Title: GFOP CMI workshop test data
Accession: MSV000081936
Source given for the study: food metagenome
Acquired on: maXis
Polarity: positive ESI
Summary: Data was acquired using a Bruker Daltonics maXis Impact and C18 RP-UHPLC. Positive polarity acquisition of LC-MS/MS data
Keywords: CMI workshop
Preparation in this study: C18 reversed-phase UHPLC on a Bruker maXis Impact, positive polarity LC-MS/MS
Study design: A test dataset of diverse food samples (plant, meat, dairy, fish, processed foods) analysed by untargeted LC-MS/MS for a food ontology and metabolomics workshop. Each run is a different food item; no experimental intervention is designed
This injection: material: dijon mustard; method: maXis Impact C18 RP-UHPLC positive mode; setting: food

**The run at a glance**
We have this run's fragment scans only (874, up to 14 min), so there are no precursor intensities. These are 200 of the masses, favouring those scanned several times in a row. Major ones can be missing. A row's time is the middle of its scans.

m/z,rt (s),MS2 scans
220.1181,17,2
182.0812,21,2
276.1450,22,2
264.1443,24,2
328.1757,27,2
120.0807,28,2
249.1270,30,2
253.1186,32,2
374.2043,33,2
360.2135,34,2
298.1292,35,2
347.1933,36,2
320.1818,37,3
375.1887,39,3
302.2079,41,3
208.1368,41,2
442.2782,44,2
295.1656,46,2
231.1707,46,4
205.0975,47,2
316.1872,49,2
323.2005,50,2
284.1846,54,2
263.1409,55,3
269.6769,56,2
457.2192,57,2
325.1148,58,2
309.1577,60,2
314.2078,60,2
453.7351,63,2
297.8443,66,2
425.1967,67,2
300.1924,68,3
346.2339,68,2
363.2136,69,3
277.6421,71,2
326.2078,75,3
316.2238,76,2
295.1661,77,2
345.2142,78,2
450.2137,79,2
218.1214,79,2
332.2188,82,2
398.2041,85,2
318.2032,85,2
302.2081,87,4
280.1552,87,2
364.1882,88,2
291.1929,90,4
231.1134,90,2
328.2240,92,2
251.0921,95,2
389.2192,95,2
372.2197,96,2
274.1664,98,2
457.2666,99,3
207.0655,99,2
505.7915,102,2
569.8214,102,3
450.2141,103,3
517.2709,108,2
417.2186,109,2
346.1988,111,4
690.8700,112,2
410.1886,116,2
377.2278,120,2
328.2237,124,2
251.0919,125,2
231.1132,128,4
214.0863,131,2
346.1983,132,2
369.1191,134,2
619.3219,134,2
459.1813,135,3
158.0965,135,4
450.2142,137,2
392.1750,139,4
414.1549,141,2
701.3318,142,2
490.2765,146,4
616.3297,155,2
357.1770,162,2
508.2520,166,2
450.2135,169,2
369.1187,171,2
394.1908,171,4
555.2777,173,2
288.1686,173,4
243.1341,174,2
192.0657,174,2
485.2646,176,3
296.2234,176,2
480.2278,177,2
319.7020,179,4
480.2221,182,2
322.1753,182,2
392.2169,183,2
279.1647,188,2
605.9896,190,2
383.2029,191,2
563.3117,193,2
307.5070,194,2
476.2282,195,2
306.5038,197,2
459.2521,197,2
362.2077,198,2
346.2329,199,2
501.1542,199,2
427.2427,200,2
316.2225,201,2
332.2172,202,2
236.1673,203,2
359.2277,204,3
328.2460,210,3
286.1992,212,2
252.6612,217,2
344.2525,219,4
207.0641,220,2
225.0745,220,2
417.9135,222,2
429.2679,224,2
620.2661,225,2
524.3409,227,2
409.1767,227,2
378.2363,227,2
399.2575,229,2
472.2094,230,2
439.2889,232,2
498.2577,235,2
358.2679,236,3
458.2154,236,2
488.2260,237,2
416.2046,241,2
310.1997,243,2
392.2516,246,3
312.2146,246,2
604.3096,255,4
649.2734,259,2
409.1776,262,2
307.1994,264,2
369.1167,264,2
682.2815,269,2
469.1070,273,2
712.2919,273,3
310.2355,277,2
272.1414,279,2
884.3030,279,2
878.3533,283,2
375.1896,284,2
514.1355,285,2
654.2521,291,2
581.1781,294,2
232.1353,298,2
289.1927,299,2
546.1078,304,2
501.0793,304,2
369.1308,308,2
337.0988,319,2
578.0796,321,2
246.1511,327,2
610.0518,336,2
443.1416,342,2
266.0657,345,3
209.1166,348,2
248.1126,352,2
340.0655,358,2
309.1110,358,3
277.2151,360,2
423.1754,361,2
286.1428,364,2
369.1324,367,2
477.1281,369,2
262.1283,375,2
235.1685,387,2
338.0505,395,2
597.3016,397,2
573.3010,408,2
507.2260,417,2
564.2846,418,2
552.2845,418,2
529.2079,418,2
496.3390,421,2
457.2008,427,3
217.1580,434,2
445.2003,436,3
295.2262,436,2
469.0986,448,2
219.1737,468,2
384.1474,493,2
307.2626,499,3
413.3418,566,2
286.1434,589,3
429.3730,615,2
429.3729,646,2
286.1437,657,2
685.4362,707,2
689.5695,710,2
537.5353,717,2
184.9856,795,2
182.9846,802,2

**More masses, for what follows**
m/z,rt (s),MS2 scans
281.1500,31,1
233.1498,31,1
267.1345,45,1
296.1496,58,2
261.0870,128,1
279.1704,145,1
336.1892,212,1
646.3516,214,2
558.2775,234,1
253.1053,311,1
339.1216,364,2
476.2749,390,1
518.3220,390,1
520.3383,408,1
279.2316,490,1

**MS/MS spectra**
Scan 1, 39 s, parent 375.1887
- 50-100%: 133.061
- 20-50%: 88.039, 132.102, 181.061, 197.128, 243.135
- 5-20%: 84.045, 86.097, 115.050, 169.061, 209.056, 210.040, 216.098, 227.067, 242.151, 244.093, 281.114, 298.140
Tentatively Asp-Gln-Leu, CC(C)CC(NC(=O)C(CCC(N)=O)NC(=O)C(N)CC(=O)O)C(=O)O or a related isomer (C15H26N4O7, [M+H]+).
Candidates for C15H26N4O7 [M+H]+, with the chance of each: Asp-Gln-Leu, CC(C)CC(NC(=O)C(CCC(N)=O)NC(=O)C(N)CC(=O)O)C(=O)O: 30%; Asp-Gln-Ile, CCC(C)C(NC(=O)C(CCC(N)=O)NC(=O)C(N)CC(=O)O)C(=O)O: 12%; not listed: 58%
Fragment ions: 298.140 = C13H20N3O5+ (C2H7NO2 lost); 281.114 = C13H17N2O5+; 244.093 = C9H14N3O5+; 243.135 = C11H19N2O4+; 242.151 = C11H20N3O3+; 227.067 = C9H11N2O5+; 216.098 = C8H14N3O4+; 197.128 = C10H17N2O2+; 181.061 = C8H9N2O3+; 169.061 = C7H9N2O3+; 133.061 = C4H9N2O3+; 132.102 = C6H14NO2+; 115.050 = C4H7N2O2+; 88.039 = C3H6NO2+; 86.097 = C5H12N+; 84.045 = C4H6NO+

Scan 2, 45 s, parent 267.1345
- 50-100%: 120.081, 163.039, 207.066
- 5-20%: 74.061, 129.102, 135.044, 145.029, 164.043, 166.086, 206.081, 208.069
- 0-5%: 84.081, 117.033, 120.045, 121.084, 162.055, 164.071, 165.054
Tentatively H-Thr-Phe-OH, CC(O)C(N)C(=O)NC(Cc1ccccc1)C(=O)O or a related isomer (C13H18N2O4, [M+H]+). Class: Carboxylic acids and derivatives.
Fragment ions: 207.066 = C11H11O4+ (C2H8N2 lost); 206.081 = C11H12NO3+ (C2H7NO lost); 166.086 = C9H12NO2+; 164.071 = C9H10NO2+; 163.039 = C9H7O3+; 145.029 = C9H5O2+; 135.044 = C8H7O2+; 129.102 = C6H13N2O+; 120.081 = C8H10N+; 120.045 = C7H6NO+; 117.033 = C8H5O+; 74.061 = C3H8NO+

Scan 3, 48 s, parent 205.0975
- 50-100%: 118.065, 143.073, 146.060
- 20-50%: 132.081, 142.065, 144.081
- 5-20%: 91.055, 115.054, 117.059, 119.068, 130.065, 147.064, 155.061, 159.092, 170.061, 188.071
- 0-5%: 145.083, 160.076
Putatively Tryptophan (C11H12N2O2, [M+H]+): c1[nH]c2ccccc2c1CC(N)C(=O)O Regioisomers cannot be ruled out by MS2. (Indoles and derivatives).
Fragment ions: 188.071 = C11H10NO2+ (NH3 lost); 170.061 = C11H8NO+ (H2O + NH3 lost); 159.092 = C10H11N2+ tryptophan immonium; 146.060 = C9H8NO+ (C2H5NO lost); 144.081 = C10H10N+ (CH3NO2 lost); 142.065 = C10H8N+ (CH5NO2 lost); 132.081 = C9H10N+ (C2H3NO2 lost); 130.065 = C9H8N+ indolylmethyl (quinolinium); 118.065 = C8H8N+ (C3H5NO2 lost); 115.054 = C9H7+ (C2H6N2O2 lost); 91.055 = C7H7+

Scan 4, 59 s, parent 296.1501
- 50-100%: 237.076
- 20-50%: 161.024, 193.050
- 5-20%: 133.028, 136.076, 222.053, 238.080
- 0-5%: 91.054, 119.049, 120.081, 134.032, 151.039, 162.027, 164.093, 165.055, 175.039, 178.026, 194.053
[M]+ of C15H22NO5; best candidate, uncertain: COc1cc(C=CC(=O)OCC[N+](C)(C)C)cc(O)c1O. Class: Cinnamic acids and derivatives.
Candidates for C15H22NO5 [M]+, with the chance of each: COc1cc(C=CC(=O)OCC[N+](C)(C)C)cc(O)c1O: 68%; not listed: 32%
Fragment ions: 237.076 = C12H13O5+ (C3H9N lost); 193.050 = C10H9O4+; 161.024 = C9H5O3+; 136.076 = C8H10NO+; 133.028 = C8H5O2+

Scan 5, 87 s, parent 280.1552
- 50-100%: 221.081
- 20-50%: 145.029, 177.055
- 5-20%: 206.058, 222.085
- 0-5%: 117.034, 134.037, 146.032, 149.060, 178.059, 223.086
Tentatively Feruloylcholine, COc1cc(C=CC(=O)OCC[N+](C)(C)C)ccc1O or a related isomer (C15H22NO4, [M]+). Class: Cinnamic acids and derivatives.
Candidates for C15H22NO4 [M]+, with the chance of each: Feruloylcholine, COc1cc(C=CC(=O)OCC[N+](C)(C)C)ccc1O: 45%; COc1ccc(C=CC(=O)OCC[N+](C)(C)C)cc1O: 5%; not listed: 50%
Fragment ions: 221.081 = C12H13O4+ (C3H9N lost); 177.055 = C10H9O3+; 149.060 = C9H9O2+; 145.029 = C9H5O2+

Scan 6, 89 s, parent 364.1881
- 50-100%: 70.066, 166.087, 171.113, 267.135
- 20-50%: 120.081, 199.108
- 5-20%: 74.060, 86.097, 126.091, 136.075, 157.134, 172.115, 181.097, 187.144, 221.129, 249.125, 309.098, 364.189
Tentatively Pro-Thr-Phe, CC(O)C(NC(=O)C1CCCN1)C(=O)NC(Cc1ccccc1)C(=O)O or a related isomer (C18H25N3O5, [M+H]+).
Candidates for C18H25N3O5 [M+H]+, with the chance of each: Pro-Thr-Phe, CC(O)C(NC(=O)C1CCCN1)C(=O)NC(Cc1ccccc1)C(=O)O: 36%; not listed: 64%
Fragment ions: 364.189 = precursor; 267.135 = C13H19N2O4+ (C5H7NO lost); 249.125 = C13H17N2O3+; 199.108 = C9H15N2O3+; 187.144 = C9H19N2O2+; 181.097 = C9H13N2O2+; 171.113 = C8H15N2O2+; 166.087 = C9H12NO2+; 157.134 = C8H17N2O+; 136.075 = C8H10NO+; 126.091 = C7H12NO+; 120.081 = C8H10N+; 86.097 = C5H12N+; 74.060 = C3H8NO+; 70.066 = C4H8N+

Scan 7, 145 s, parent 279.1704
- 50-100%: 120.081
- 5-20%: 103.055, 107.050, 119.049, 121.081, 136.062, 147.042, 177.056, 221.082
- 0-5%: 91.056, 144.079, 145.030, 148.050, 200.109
Tentatively 2-[[(2S)-2-amino-3-phenylpropanoyl]amino]hexanoic acid, CCCCC(NC(=O)C(N)Cc1ccccc1)C(=O)O or a related isomer (C15H22N2O3, [M+H]+). Class: Carboxylic acids and derivatives.
Fragment ions: 177.056 = C10H9O3+; 147.042 = C9H7O2+; 120.081 = C8H10N+; 119.049 = C8H7O+; 107.050 = C7H7O+; 103.055 = C8H7+

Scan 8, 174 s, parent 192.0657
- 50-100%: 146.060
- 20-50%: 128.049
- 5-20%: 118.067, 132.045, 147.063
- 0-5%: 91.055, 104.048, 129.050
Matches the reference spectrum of (2-oxo-2,3-dihydro-1H-indol-3-yl)acetic acid. Formula C10H9NO3, ion [M+H]+, structure O=C(O)CC1C(O)=Nc2ccccc21. Could also be 2-oxo-1,2,3,4-tetrahydroquinoline-4-carboxylic acid (O=C1CC(C(=O)O)c2ccccc2N1). Class: Organoheterocyclic compounds > Indoles and derivatives.
Fragment ions: 146.060 = C9H8NO+ (CH2O2 lost); 132.045 = C8H6NO+ (C2H4O2 lost); 128.049 = C9H6N+ (CH2O2 + H2O lost); 118.067 = C8H8N+ (C2H2O3 lost); 104.048 = C7H6N+ (C3H4O3 lost); 91.055 = C7H7+

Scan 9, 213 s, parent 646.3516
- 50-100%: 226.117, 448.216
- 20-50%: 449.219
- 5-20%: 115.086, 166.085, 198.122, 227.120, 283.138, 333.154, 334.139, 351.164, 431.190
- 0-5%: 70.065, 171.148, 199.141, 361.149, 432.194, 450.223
[M+H]+ of C31H47N7O8; probably CC(C)C(N)C(=O)NC(C(=O)N1CCCC1C(=O)NC(CCC(N)=O)C(=O)NCC(=O)NC(Cc1ccccc1)C(=O)O)C(C)C or a near isomer. Class: Polypeptides.
Fragment ions: 226.117 = C10H16N3O3+; 198.122 = C9H16N3O2+; 171.148 = C9H19N2O+; 115.086 = C5H11N2O+

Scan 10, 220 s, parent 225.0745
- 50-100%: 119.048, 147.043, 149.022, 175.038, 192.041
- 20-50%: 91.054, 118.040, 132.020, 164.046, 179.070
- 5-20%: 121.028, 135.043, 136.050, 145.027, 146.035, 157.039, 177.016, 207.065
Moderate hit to Sinapic acid, c1(C=CC(=O)O)cc(OC)c(O)c(OC)c1; C11H12O5 as [M+H]+. The formula is firmer than the structure. Belongs to Phenylpropanoids and polyketides > Cinnamic acids and derivatives.
Fragment ions: 207.065 = C11H11O4+ (H2O lost); 179.070 = C10H11O3+ (CH2O2 lost); 177.016 = C9H5O4+; 175.038 = C10H7O3+; 149.022 = C8H5O3+ (C3H8O2 lost); 147.043 = C9H7O2+ (C2H6O3 lost); 145.027 = C9H5O2+; 135.043 = C8H7O2+ (C3H6O3 lost); 121.028 = C7H5O2+; 119.048 = C8H7O+; 91.054 = C7H7+

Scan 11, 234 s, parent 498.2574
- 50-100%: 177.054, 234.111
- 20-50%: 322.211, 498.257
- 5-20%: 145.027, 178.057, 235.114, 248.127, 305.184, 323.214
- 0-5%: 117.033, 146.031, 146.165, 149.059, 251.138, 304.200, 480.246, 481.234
[M+H]+ of Di-feruloyl-spermidine (C27H35N3O6); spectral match. COc1cc(C=CC(=O)NCCCCNCCCNC(=O)C=Cc2ccc(O)c(OC)c2)ccc1O. (Benzenoids / Phenols).
Fragment ions: 498.257 = precursor; 322.211 = C17H28N3O3+; 305.184 = C17H25N2O3+; 234.111 = C13H16NO3+; 177.054 = C10H9O3+ feruloyl acylium; 146.165 = C7H20N3+; 145.027 = C9H5O2+

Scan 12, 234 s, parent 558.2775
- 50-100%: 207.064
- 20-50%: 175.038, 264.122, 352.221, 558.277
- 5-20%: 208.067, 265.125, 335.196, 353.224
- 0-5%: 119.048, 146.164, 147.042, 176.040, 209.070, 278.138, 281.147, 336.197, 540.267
[M+H]+ of C29H39N3O8; best candidate, uncertain: N(1),N(8)-bis(sinapoyl)-spermidine, COc1cc(C=CC(=O)NCCCCNCCCNC(=O)C=Cc2cc(OC)c(O)c(OC)c2)cc(OC)c1O.
Candidates for C29H39N3O8 [M+H]+, with the chance of each: N(1),N(8)-bis(sinapoyl)-spermidine, COc1cc(C=CC(=O)NCCCCNCCCNC(=O)C=Cc2cc(OC)c(O)c(OC)c2)cc(OC)c1O: 54%; COc1cc(C=CC(=O)NCCCCN(CCCN)C(=O)C=Cc2cc(OC)c(O)c(OC)c2)cc(OC)c1O: 11%; COc1cc(C=CC(=O)NCCCN(CCCCN)C(=O)C=Cc2cc(OC)c(O)c(OC)c2)cc(OC)c1O: 9%; not listed: 26%
Fragment ions: 558.277 = precursor; 352.221 = C18H30N3O4+; 278.138 = C15H20NO4+; 264.122 = C14H18NO4+; 207.064 = C11H11O4+; 175.038 = C10H7O3+

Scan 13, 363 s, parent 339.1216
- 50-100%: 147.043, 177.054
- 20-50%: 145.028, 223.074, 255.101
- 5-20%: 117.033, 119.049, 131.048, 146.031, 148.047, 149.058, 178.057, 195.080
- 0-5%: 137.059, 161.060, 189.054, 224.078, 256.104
C20H18O5, seen as [M+H]+. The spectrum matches Demethoxycurcumin, COc1cc(C=CC(=O)CC(=O)C=Cc2ccc(O)cc2)ccc1O (MSI level 2). Belongs to Diarylheptanoids.
Fragment ions: 255.101 = C16H15O3+ (C4H4O2 lost); 223.074 = C15H11O2+; 195.080 = C14H11O+; 189.054 = C11H9O3+; 177.054 = C10H9O3+ feruloyl acylium; 161.060 = C10H9O2+; 149.058 = C9H9O2+; 147.043 = C9H7O2+ coumaroyl acylium; 145.028 = C9H5O2+; 137.059 = C8H9O2+; 131.048 = C9H7O+; 119.049 = C8H7O+; 117.033 = C8H5O+

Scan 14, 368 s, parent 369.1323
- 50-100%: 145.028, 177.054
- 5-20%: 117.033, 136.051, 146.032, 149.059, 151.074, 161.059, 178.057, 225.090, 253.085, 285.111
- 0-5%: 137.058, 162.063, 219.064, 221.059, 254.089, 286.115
Putatively curcumin (C21H20O6, [M+H]+): COc1cc(C=CC(=O)CC(=O)C=Cc2ccc(O)c(OC)c2)ccc1O The spectrum does not separate it from COc1cc(C=CC(=O)C=C(O)C=Cc2ccc(O)c(OC)c2)ccc1O. Belongs to Phenylpropanoids and polyketides > Diarylheptanoids.
Fragment ions: 285.111 = C17H17O4+ (C4H4O2 lost); 253.085 = C16H13O3+; 225.090 = C15H13O2+; 221.059 = C15H9O2+; 219.064 = C12H11O4+; 177.054 = C10H9O3+; 161.059 = C10H9O2+; 151.074 = C9H11O2+; 149.059 = C9H9O2+; 145.028 = C9H5O2+; 137.058 = C8H9O2+; 117.033 = C8H5O+

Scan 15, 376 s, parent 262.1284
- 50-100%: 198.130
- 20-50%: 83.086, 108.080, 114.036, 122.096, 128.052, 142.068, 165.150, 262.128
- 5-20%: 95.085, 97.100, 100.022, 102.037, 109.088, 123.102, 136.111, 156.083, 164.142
[M+H]+ of C12H23NOS2; probably Camelinin, C[S+]([O-])CCCCCCCCCCN=C=S or a near isomer.
Fragment ions: 262.128 = precursor; 198.130 = C11H20NS+ (CH4OS lost); 164.142 = C11H18N+; 156.083 = C8H14NS+; 142.068 = C7H12NS+; 136.111 = C9H14N+; 128.052 = C6H10NS+; 122.096 = C8H12N+; 114.036 = C5H8NS+; 108.080 = C7H10N+; 102.037 = C4H8NS+; 100.022 = C4H6NS+; 97.100 = C7H13+; 95.085 = C7H11+; 83.086 = C6H11+

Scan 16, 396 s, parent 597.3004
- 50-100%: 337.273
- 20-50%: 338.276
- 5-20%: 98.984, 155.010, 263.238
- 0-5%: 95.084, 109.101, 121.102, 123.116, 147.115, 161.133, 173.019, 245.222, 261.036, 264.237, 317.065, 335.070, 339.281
A weak lead: LPI 18:2, C27H49O12P, [M+H]+.
Fragment ions: 337.273 = C21H37O3+; 335.070 = C9H20O11P+; 263.238 = C18H31O+; 173.019 = C3H10O6P+; 155.010 = C3H8O5P+; 98.984 = H4O4P+

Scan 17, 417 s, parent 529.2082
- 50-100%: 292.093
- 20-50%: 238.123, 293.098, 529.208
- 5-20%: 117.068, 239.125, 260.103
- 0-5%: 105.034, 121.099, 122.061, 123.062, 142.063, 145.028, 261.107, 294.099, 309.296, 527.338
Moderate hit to Asperphenamate, O=C(NC(COC(=O)C(Cc1ccccc1)NC(=O)c1ccccc1)Cc1ccccc1)c1ccccc1; C32H30N2O4 as [M+Na]+. The formula is firmer than the structure. Belongs to Organic acids and derivatives / Carboxylic acids and derivatives.
Fragment ions: 529.208 = precursor; 260.103 = C16H15NNaO+; 238.123 = C16H16NO+; 122.061 = C7H8NO+; 105.034 = C7H5O+

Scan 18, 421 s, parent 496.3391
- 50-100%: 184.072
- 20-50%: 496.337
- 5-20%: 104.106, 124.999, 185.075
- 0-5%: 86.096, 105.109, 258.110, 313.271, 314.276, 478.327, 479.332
lysophosphatidylcholine; LPC 16:0; C24H50NO7P; [M+H]+.
Fragment ions: 496.337 = precursor; 478.327 = C24H49NO6P+ (H2O lost); 313.271 = C19H37O3+; 184.072 = C5H15NO4P+; 124.999 = C2H6O4P+; 104.106 = C5H14NO+

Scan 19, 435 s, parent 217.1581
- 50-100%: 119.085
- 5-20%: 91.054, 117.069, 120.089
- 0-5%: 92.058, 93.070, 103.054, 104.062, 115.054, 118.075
Likely ar-Turmerone, CC(C)=CC(=O)CC(C)c1ccc(C)cc1 (C15H20O, [M+H]+). Class: Prenol lipids.
Candidates for C15H20O [M+H]+, with the chance of each: ar-Turmerone, CC(C)=CC(=O)CC(C)c1ccc(C)cc1: 79%; not listed: 21%
Fragment ions: 119.085 = C9H11+ (C6H10O lost); 117.069 = C9H9+; 91.054 = C7H7+ benzyl/tropylium

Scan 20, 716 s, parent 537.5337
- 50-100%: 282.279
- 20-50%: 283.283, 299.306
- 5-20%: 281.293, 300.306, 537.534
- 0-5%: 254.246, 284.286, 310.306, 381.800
Tentatively N-[2-(hexadecanoylamino)ethyl]hexadecanamide, CCCCCCCCCCCCCCCC(=O)NCCNC(=O)CCCCCCCCCCCCCCC or a related isomer (C34H68N2O2, [M+H]+). Class: Fatty Acyls.
Fragment ions: 537.534 = precursor; 299.306 = C18H39N2O+; 282.279 = C18H36NO+; 281.293 = C18H37N2+

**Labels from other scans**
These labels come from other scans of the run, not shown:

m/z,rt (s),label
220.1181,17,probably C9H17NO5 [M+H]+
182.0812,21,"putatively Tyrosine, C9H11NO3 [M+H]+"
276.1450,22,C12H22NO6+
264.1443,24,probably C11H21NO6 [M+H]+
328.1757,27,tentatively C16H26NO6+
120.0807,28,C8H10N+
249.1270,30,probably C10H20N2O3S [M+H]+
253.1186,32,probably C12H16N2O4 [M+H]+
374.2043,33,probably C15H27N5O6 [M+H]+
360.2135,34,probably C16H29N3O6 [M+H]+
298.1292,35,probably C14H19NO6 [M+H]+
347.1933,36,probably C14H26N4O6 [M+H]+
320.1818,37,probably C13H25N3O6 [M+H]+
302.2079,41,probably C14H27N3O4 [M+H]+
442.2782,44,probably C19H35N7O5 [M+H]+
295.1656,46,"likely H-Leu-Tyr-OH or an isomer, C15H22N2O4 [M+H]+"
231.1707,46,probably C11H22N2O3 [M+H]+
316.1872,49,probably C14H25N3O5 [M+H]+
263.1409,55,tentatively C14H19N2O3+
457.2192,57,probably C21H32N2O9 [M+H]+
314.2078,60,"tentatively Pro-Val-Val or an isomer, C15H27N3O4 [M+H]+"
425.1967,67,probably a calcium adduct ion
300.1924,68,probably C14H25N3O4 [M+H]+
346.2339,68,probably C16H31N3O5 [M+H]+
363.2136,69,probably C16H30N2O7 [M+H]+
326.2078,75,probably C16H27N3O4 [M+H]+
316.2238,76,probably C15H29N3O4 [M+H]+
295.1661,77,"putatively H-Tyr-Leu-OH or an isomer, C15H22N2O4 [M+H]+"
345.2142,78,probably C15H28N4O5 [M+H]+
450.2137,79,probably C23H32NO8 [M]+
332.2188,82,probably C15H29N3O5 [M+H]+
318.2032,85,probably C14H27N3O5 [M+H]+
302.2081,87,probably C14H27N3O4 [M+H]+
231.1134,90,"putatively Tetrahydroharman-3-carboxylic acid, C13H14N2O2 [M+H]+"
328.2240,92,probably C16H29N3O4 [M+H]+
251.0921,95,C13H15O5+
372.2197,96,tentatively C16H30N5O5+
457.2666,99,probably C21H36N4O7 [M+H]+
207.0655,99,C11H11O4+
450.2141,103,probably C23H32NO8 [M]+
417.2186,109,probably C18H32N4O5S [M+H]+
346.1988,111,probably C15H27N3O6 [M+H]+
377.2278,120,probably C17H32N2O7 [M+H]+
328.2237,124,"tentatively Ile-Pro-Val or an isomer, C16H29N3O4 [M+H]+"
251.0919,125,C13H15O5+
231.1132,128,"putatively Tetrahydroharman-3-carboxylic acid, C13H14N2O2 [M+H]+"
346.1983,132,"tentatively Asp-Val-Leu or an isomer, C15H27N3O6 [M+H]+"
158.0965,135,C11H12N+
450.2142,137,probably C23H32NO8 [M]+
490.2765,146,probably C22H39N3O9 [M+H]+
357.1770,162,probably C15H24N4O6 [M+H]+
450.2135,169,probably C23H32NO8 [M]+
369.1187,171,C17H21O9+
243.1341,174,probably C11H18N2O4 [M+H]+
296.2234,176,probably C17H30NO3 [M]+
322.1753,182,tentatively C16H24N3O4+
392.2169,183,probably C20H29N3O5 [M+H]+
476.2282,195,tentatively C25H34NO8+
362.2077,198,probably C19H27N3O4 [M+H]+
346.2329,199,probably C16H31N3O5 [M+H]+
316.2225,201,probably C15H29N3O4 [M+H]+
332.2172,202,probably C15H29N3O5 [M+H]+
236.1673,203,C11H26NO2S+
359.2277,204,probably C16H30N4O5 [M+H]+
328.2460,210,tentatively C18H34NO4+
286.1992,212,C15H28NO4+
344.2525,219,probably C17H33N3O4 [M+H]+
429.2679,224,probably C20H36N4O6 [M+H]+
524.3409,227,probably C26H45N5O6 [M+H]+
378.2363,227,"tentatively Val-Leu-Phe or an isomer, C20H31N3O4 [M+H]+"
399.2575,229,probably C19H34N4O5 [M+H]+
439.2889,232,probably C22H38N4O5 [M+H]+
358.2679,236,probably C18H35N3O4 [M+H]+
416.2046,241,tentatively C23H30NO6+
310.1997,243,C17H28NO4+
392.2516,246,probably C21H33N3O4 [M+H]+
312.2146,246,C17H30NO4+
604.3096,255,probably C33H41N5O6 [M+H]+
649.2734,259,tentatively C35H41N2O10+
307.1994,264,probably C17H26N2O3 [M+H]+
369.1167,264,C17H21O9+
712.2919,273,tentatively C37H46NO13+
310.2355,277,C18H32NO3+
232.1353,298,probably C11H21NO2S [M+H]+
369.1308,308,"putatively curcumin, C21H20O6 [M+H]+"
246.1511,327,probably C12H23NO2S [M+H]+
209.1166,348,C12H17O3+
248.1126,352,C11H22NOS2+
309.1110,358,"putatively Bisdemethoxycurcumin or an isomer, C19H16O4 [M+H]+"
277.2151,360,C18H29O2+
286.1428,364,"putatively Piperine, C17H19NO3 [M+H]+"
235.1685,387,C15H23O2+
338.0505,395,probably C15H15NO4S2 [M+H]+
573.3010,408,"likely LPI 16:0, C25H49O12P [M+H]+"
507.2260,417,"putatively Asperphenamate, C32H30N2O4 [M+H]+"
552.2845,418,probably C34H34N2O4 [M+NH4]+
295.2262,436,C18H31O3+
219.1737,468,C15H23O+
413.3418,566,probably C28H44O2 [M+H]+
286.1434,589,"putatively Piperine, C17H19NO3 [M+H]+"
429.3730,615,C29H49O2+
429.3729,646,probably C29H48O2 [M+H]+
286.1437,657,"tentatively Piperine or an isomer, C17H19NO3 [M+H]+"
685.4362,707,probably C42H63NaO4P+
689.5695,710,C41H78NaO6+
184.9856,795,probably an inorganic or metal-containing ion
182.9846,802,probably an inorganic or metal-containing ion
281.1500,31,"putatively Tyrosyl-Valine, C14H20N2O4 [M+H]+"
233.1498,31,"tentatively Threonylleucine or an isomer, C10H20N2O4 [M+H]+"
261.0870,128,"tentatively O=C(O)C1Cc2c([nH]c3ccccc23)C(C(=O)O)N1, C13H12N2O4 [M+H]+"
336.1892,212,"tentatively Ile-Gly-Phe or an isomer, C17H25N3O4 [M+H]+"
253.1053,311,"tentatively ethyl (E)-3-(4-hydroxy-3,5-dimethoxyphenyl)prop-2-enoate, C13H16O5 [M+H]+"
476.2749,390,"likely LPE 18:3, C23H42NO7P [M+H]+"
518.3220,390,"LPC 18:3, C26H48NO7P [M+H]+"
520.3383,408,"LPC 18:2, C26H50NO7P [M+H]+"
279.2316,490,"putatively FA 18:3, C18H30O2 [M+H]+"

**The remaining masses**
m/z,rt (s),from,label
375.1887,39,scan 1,"tentatively Asp-Gln-Leu or an isomer, C15H26N4O7 [M+H]+"
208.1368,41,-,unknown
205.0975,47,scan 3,"putatively Tryptophan, C11H12N2O2 [M+H]+"
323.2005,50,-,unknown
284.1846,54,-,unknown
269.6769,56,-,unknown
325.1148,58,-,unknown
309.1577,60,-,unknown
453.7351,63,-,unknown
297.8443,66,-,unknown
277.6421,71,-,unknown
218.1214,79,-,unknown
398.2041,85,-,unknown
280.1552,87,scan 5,"tentatively Feruloylcholine or an isomer, C15H22NO4 [M]+"
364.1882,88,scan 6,"tentatively Pro-Thr-Phe or an isomer, C18H25N3O5 [M+H]+"
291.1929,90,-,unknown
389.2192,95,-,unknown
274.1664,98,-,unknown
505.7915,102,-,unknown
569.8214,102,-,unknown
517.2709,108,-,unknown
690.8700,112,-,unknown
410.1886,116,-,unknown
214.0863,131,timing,probably [M+H-NH3]+ of the molecule that gives 231.1132 (putatively Tetrahydroharman-3-carboxylic acid)
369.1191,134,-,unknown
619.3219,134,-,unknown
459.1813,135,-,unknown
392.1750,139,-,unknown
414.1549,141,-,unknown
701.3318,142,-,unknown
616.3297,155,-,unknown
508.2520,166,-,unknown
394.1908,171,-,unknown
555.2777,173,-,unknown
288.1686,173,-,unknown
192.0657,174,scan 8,"putatively (2-oxo-2,3-dihydro-1H-indol-3-yl)acetic acid or an isomer, C10H9NO3 [M+H]+"
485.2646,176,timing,probably [2M+H]+ of the molecule that gives 243.1341 (C11H18N2O4)
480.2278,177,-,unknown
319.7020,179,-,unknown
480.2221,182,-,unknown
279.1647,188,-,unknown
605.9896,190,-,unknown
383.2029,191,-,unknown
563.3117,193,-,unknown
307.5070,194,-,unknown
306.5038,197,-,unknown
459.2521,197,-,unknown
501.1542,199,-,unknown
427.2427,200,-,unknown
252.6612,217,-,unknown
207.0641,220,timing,probably [M+H-H2O]+ of the molecule that gives 225.0745 (tentatively Sinapic acid or an isomer)
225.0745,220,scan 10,"tentatively Sinapic acid or an isomer, C11H12O5 [M+H]+"
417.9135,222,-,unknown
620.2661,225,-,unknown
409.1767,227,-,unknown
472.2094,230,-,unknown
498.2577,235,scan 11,"putatively Di-feruloyl-spermidine, C27H35N3O6 [M+H]+"
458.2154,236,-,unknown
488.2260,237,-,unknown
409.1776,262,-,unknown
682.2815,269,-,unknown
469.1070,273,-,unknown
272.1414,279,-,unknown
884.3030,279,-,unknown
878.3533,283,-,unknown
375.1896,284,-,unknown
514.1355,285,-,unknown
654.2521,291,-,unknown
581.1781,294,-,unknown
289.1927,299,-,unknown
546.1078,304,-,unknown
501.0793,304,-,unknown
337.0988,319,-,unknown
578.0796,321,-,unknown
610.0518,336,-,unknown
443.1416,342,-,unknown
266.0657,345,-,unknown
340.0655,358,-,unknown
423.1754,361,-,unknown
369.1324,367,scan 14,"putatively curcumin or an isomer, C21H20O6 [M+H]+"
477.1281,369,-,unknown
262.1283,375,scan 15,"likely Camelinin or an isomer, C12H23NOS2 [M+H]+"
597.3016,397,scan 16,"tentatively LPI 18:2, C27H49O12P [M+H]+"
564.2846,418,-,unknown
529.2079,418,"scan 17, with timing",probably [M+Na]+ of the molecule that gives 507.2260 (putatively Asperphenamate)
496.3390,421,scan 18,"LPC 16:0, C24H50NO7P [M+H]+"
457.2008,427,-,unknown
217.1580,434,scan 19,"likely ar-Turmerone, C15H20O [M+H]+"
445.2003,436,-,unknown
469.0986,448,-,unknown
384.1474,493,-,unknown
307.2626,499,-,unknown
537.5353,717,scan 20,"tentatively N-[2-(hexadecanoylamino)ethyl]hexadecanamide or an isomer, C34H68N2O2 [M+H]+, usually a lab contaminant"
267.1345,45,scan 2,"tentatively H-Thr-Phe-OH or an isomer, C13H18N2O4 [M+H]+"
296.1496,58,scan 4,"tentatively COc1cc(C=CC(=O)OCC[N+](C)(C)C)cc(O)c1O, C15H22NO5 [M]+"
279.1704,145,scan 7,"tentatively 2-[[(2S)-2-amino-3-phenylpropanoyl]amino]hexanoic acid or an isomer, C15H22N2O3 [M+H]+"
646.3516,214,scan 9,"likely CC(C)C(N)C(=O)NC(C(=O)N1CCCC1C(=O)NC(CCC(N)=O)C(=O)NCC(=O)NC(Cc1ccccc1)C(=O)O)C(C)C or an isomer, C31H47N7O8 [M+H]+"
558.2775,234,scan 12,"tentatively N(1),N(8)-bis(sinapoyl)-spermidine, C29H39N3O8 [M+H]+"
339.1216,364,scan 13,"putatively Demethoxycurcumin, C20H18O5 [M+H]+"

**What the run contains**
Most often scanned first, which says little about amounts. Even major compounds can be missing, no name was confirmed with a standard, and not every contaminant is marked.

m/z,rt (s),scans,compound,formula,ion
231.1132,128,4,putatively Tetrahydroharman-3-carboxylic acid,C13H14N2O2,[M+H]+
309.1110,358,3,putatively Bisdemethoxycurcumin or an isomer,C19H16O4,[M+H]+
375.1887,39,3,tentatively Asp-Gln-Leu or an isomer,C15H26N4O7,[M+H]+
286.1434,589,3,putatively Piperine,C17H19NO3,[M+H]+
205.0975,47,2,putatively Tryptophan,C11H12N2O2,[M+H]+
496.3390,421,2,LPC 16:0,C24H50NO7P,[M+H]+
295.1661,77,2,putatively H-Tyr-Leu-OH or an isomer,C15H22N2O4,[M+H]+
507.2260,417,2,putatively Asperphenamate,C32H30N2O4,[M+H]+
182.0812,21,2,putatively Tyrosine,C9H11NO3,[M+H]+
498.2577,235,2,putatively Di-feruloyl-spermidine,C27H35N3O6,[M+H]+
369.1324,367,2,putatively curcumin or an isomer,C21H20O6,[M+H]+
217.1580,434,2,likely ar-Turmerone,C15H20O,[M+H]+
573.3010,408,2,likely LPI 16:0,C25H49O12P,[M+H]+
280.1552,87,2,tentatively Feruloylcholine or an isomer,C15H22NO4,[M]+
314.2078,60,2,tentatively Pro-Val-Val or an isomer,C15H27N3O4,[M+H]+
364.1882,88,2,tentatively Pro-Thr-Phe or an isomer,C18H25N3O5,[M+H]+
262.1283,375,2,likely Camelinin or an isomer,C12H23NOS2,[M+H]+
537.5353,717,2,"tentatively N-[2-(hexadecanoylamino)ethyl]hexadecanamide or an isomer, usually a lab contaminant",C34H68N2O2,[M+H]+
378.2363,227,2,tentatively Val-Leu-Phe or an isomer,C20H31N3O4,[M+H]+
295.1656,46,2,likely H-Leu-Tyr-OH or an isomer,C15H22N2O4,[M+H]+
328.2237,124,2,tentatively Ile-Pro-Val or an isomer,C16H29N3O4,[M+H]+
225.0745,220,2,tentatively Sinapic acid or an isomer,C11H12O5,[M+H]+
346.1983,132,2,tentatively Asp-Val-Leu or an isomer,C15H27N3O6,[M+H]+
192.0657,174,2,"putatively (2-oxo-2,3-dihydro-1H-indol-3-yl)acetic acid or an isomer",C10H9NO3,[M+H]+
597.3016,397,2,tentatively LPI 18:2,C27H49O12P,[M+H]+
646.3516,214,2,likely CC(C)C(N)C(=O)NC(C(=O)N1CCCC1C(=O)NC(CCC(N)=O)C(=O)NCC(=O)NC(Cc1ccccc1)C(=O)O)C(C)C or an isomer,C31H47N7O8,[M+H]+
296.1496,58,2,tentatively COc1cc(C=CC(=O)OCC[N+](C)(C)C)cc(O)c1O,C15H22NO5,[M]+
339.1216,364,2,putatively Demethoxycurcumin,C20H18O5,[M+H]+
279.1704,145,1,tentatively 2-[[(2S)-2-amino-3-phenylpropanoyl]amino]hexanoic acid or an isomer,C15H22N2O3,[M+H]+
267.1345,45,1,tentatively H-Thr-Phe-OH or an isomer,C13H18N2O4,[M+H]+
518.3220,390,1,LPC 18:3,C26H48NO7P,[M+H]+
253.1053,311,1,"tentatively ethyl (E)-3-(4-hydroxy-3,5-dimethoxyphenyl)prop-2-enoate",C13H16O5,[M+H]+
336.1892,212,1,tentatively Ile-Gly-Phe or an isomer,C17H25N3O4,[M+H]+
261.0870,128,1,tentatively O=C(O)C1Cc2c([nH]c3ccccc23)C(C(=O)O)N1,C13H12N2O4,[M+H]+
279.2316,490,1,putatively FA 18:3,C18H30O2,[M+H]+
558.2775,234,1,"tentatively N(1),N(8)-bis(sinapoyl)-spermidine",C29H39N3O8,[M+H]+
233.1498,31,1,tentatively Threonylleucine or an isomer,C10H20N2O4,[M+H]+
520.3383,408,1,LPC 18:2,C26H50NO7P,[M+H]+
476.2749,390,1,likely LPE 18:3,C23H42NO7P,[M+H]+
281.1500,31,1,putatively Tyrosyl-Valine,C14H20N2O4,[M+H]+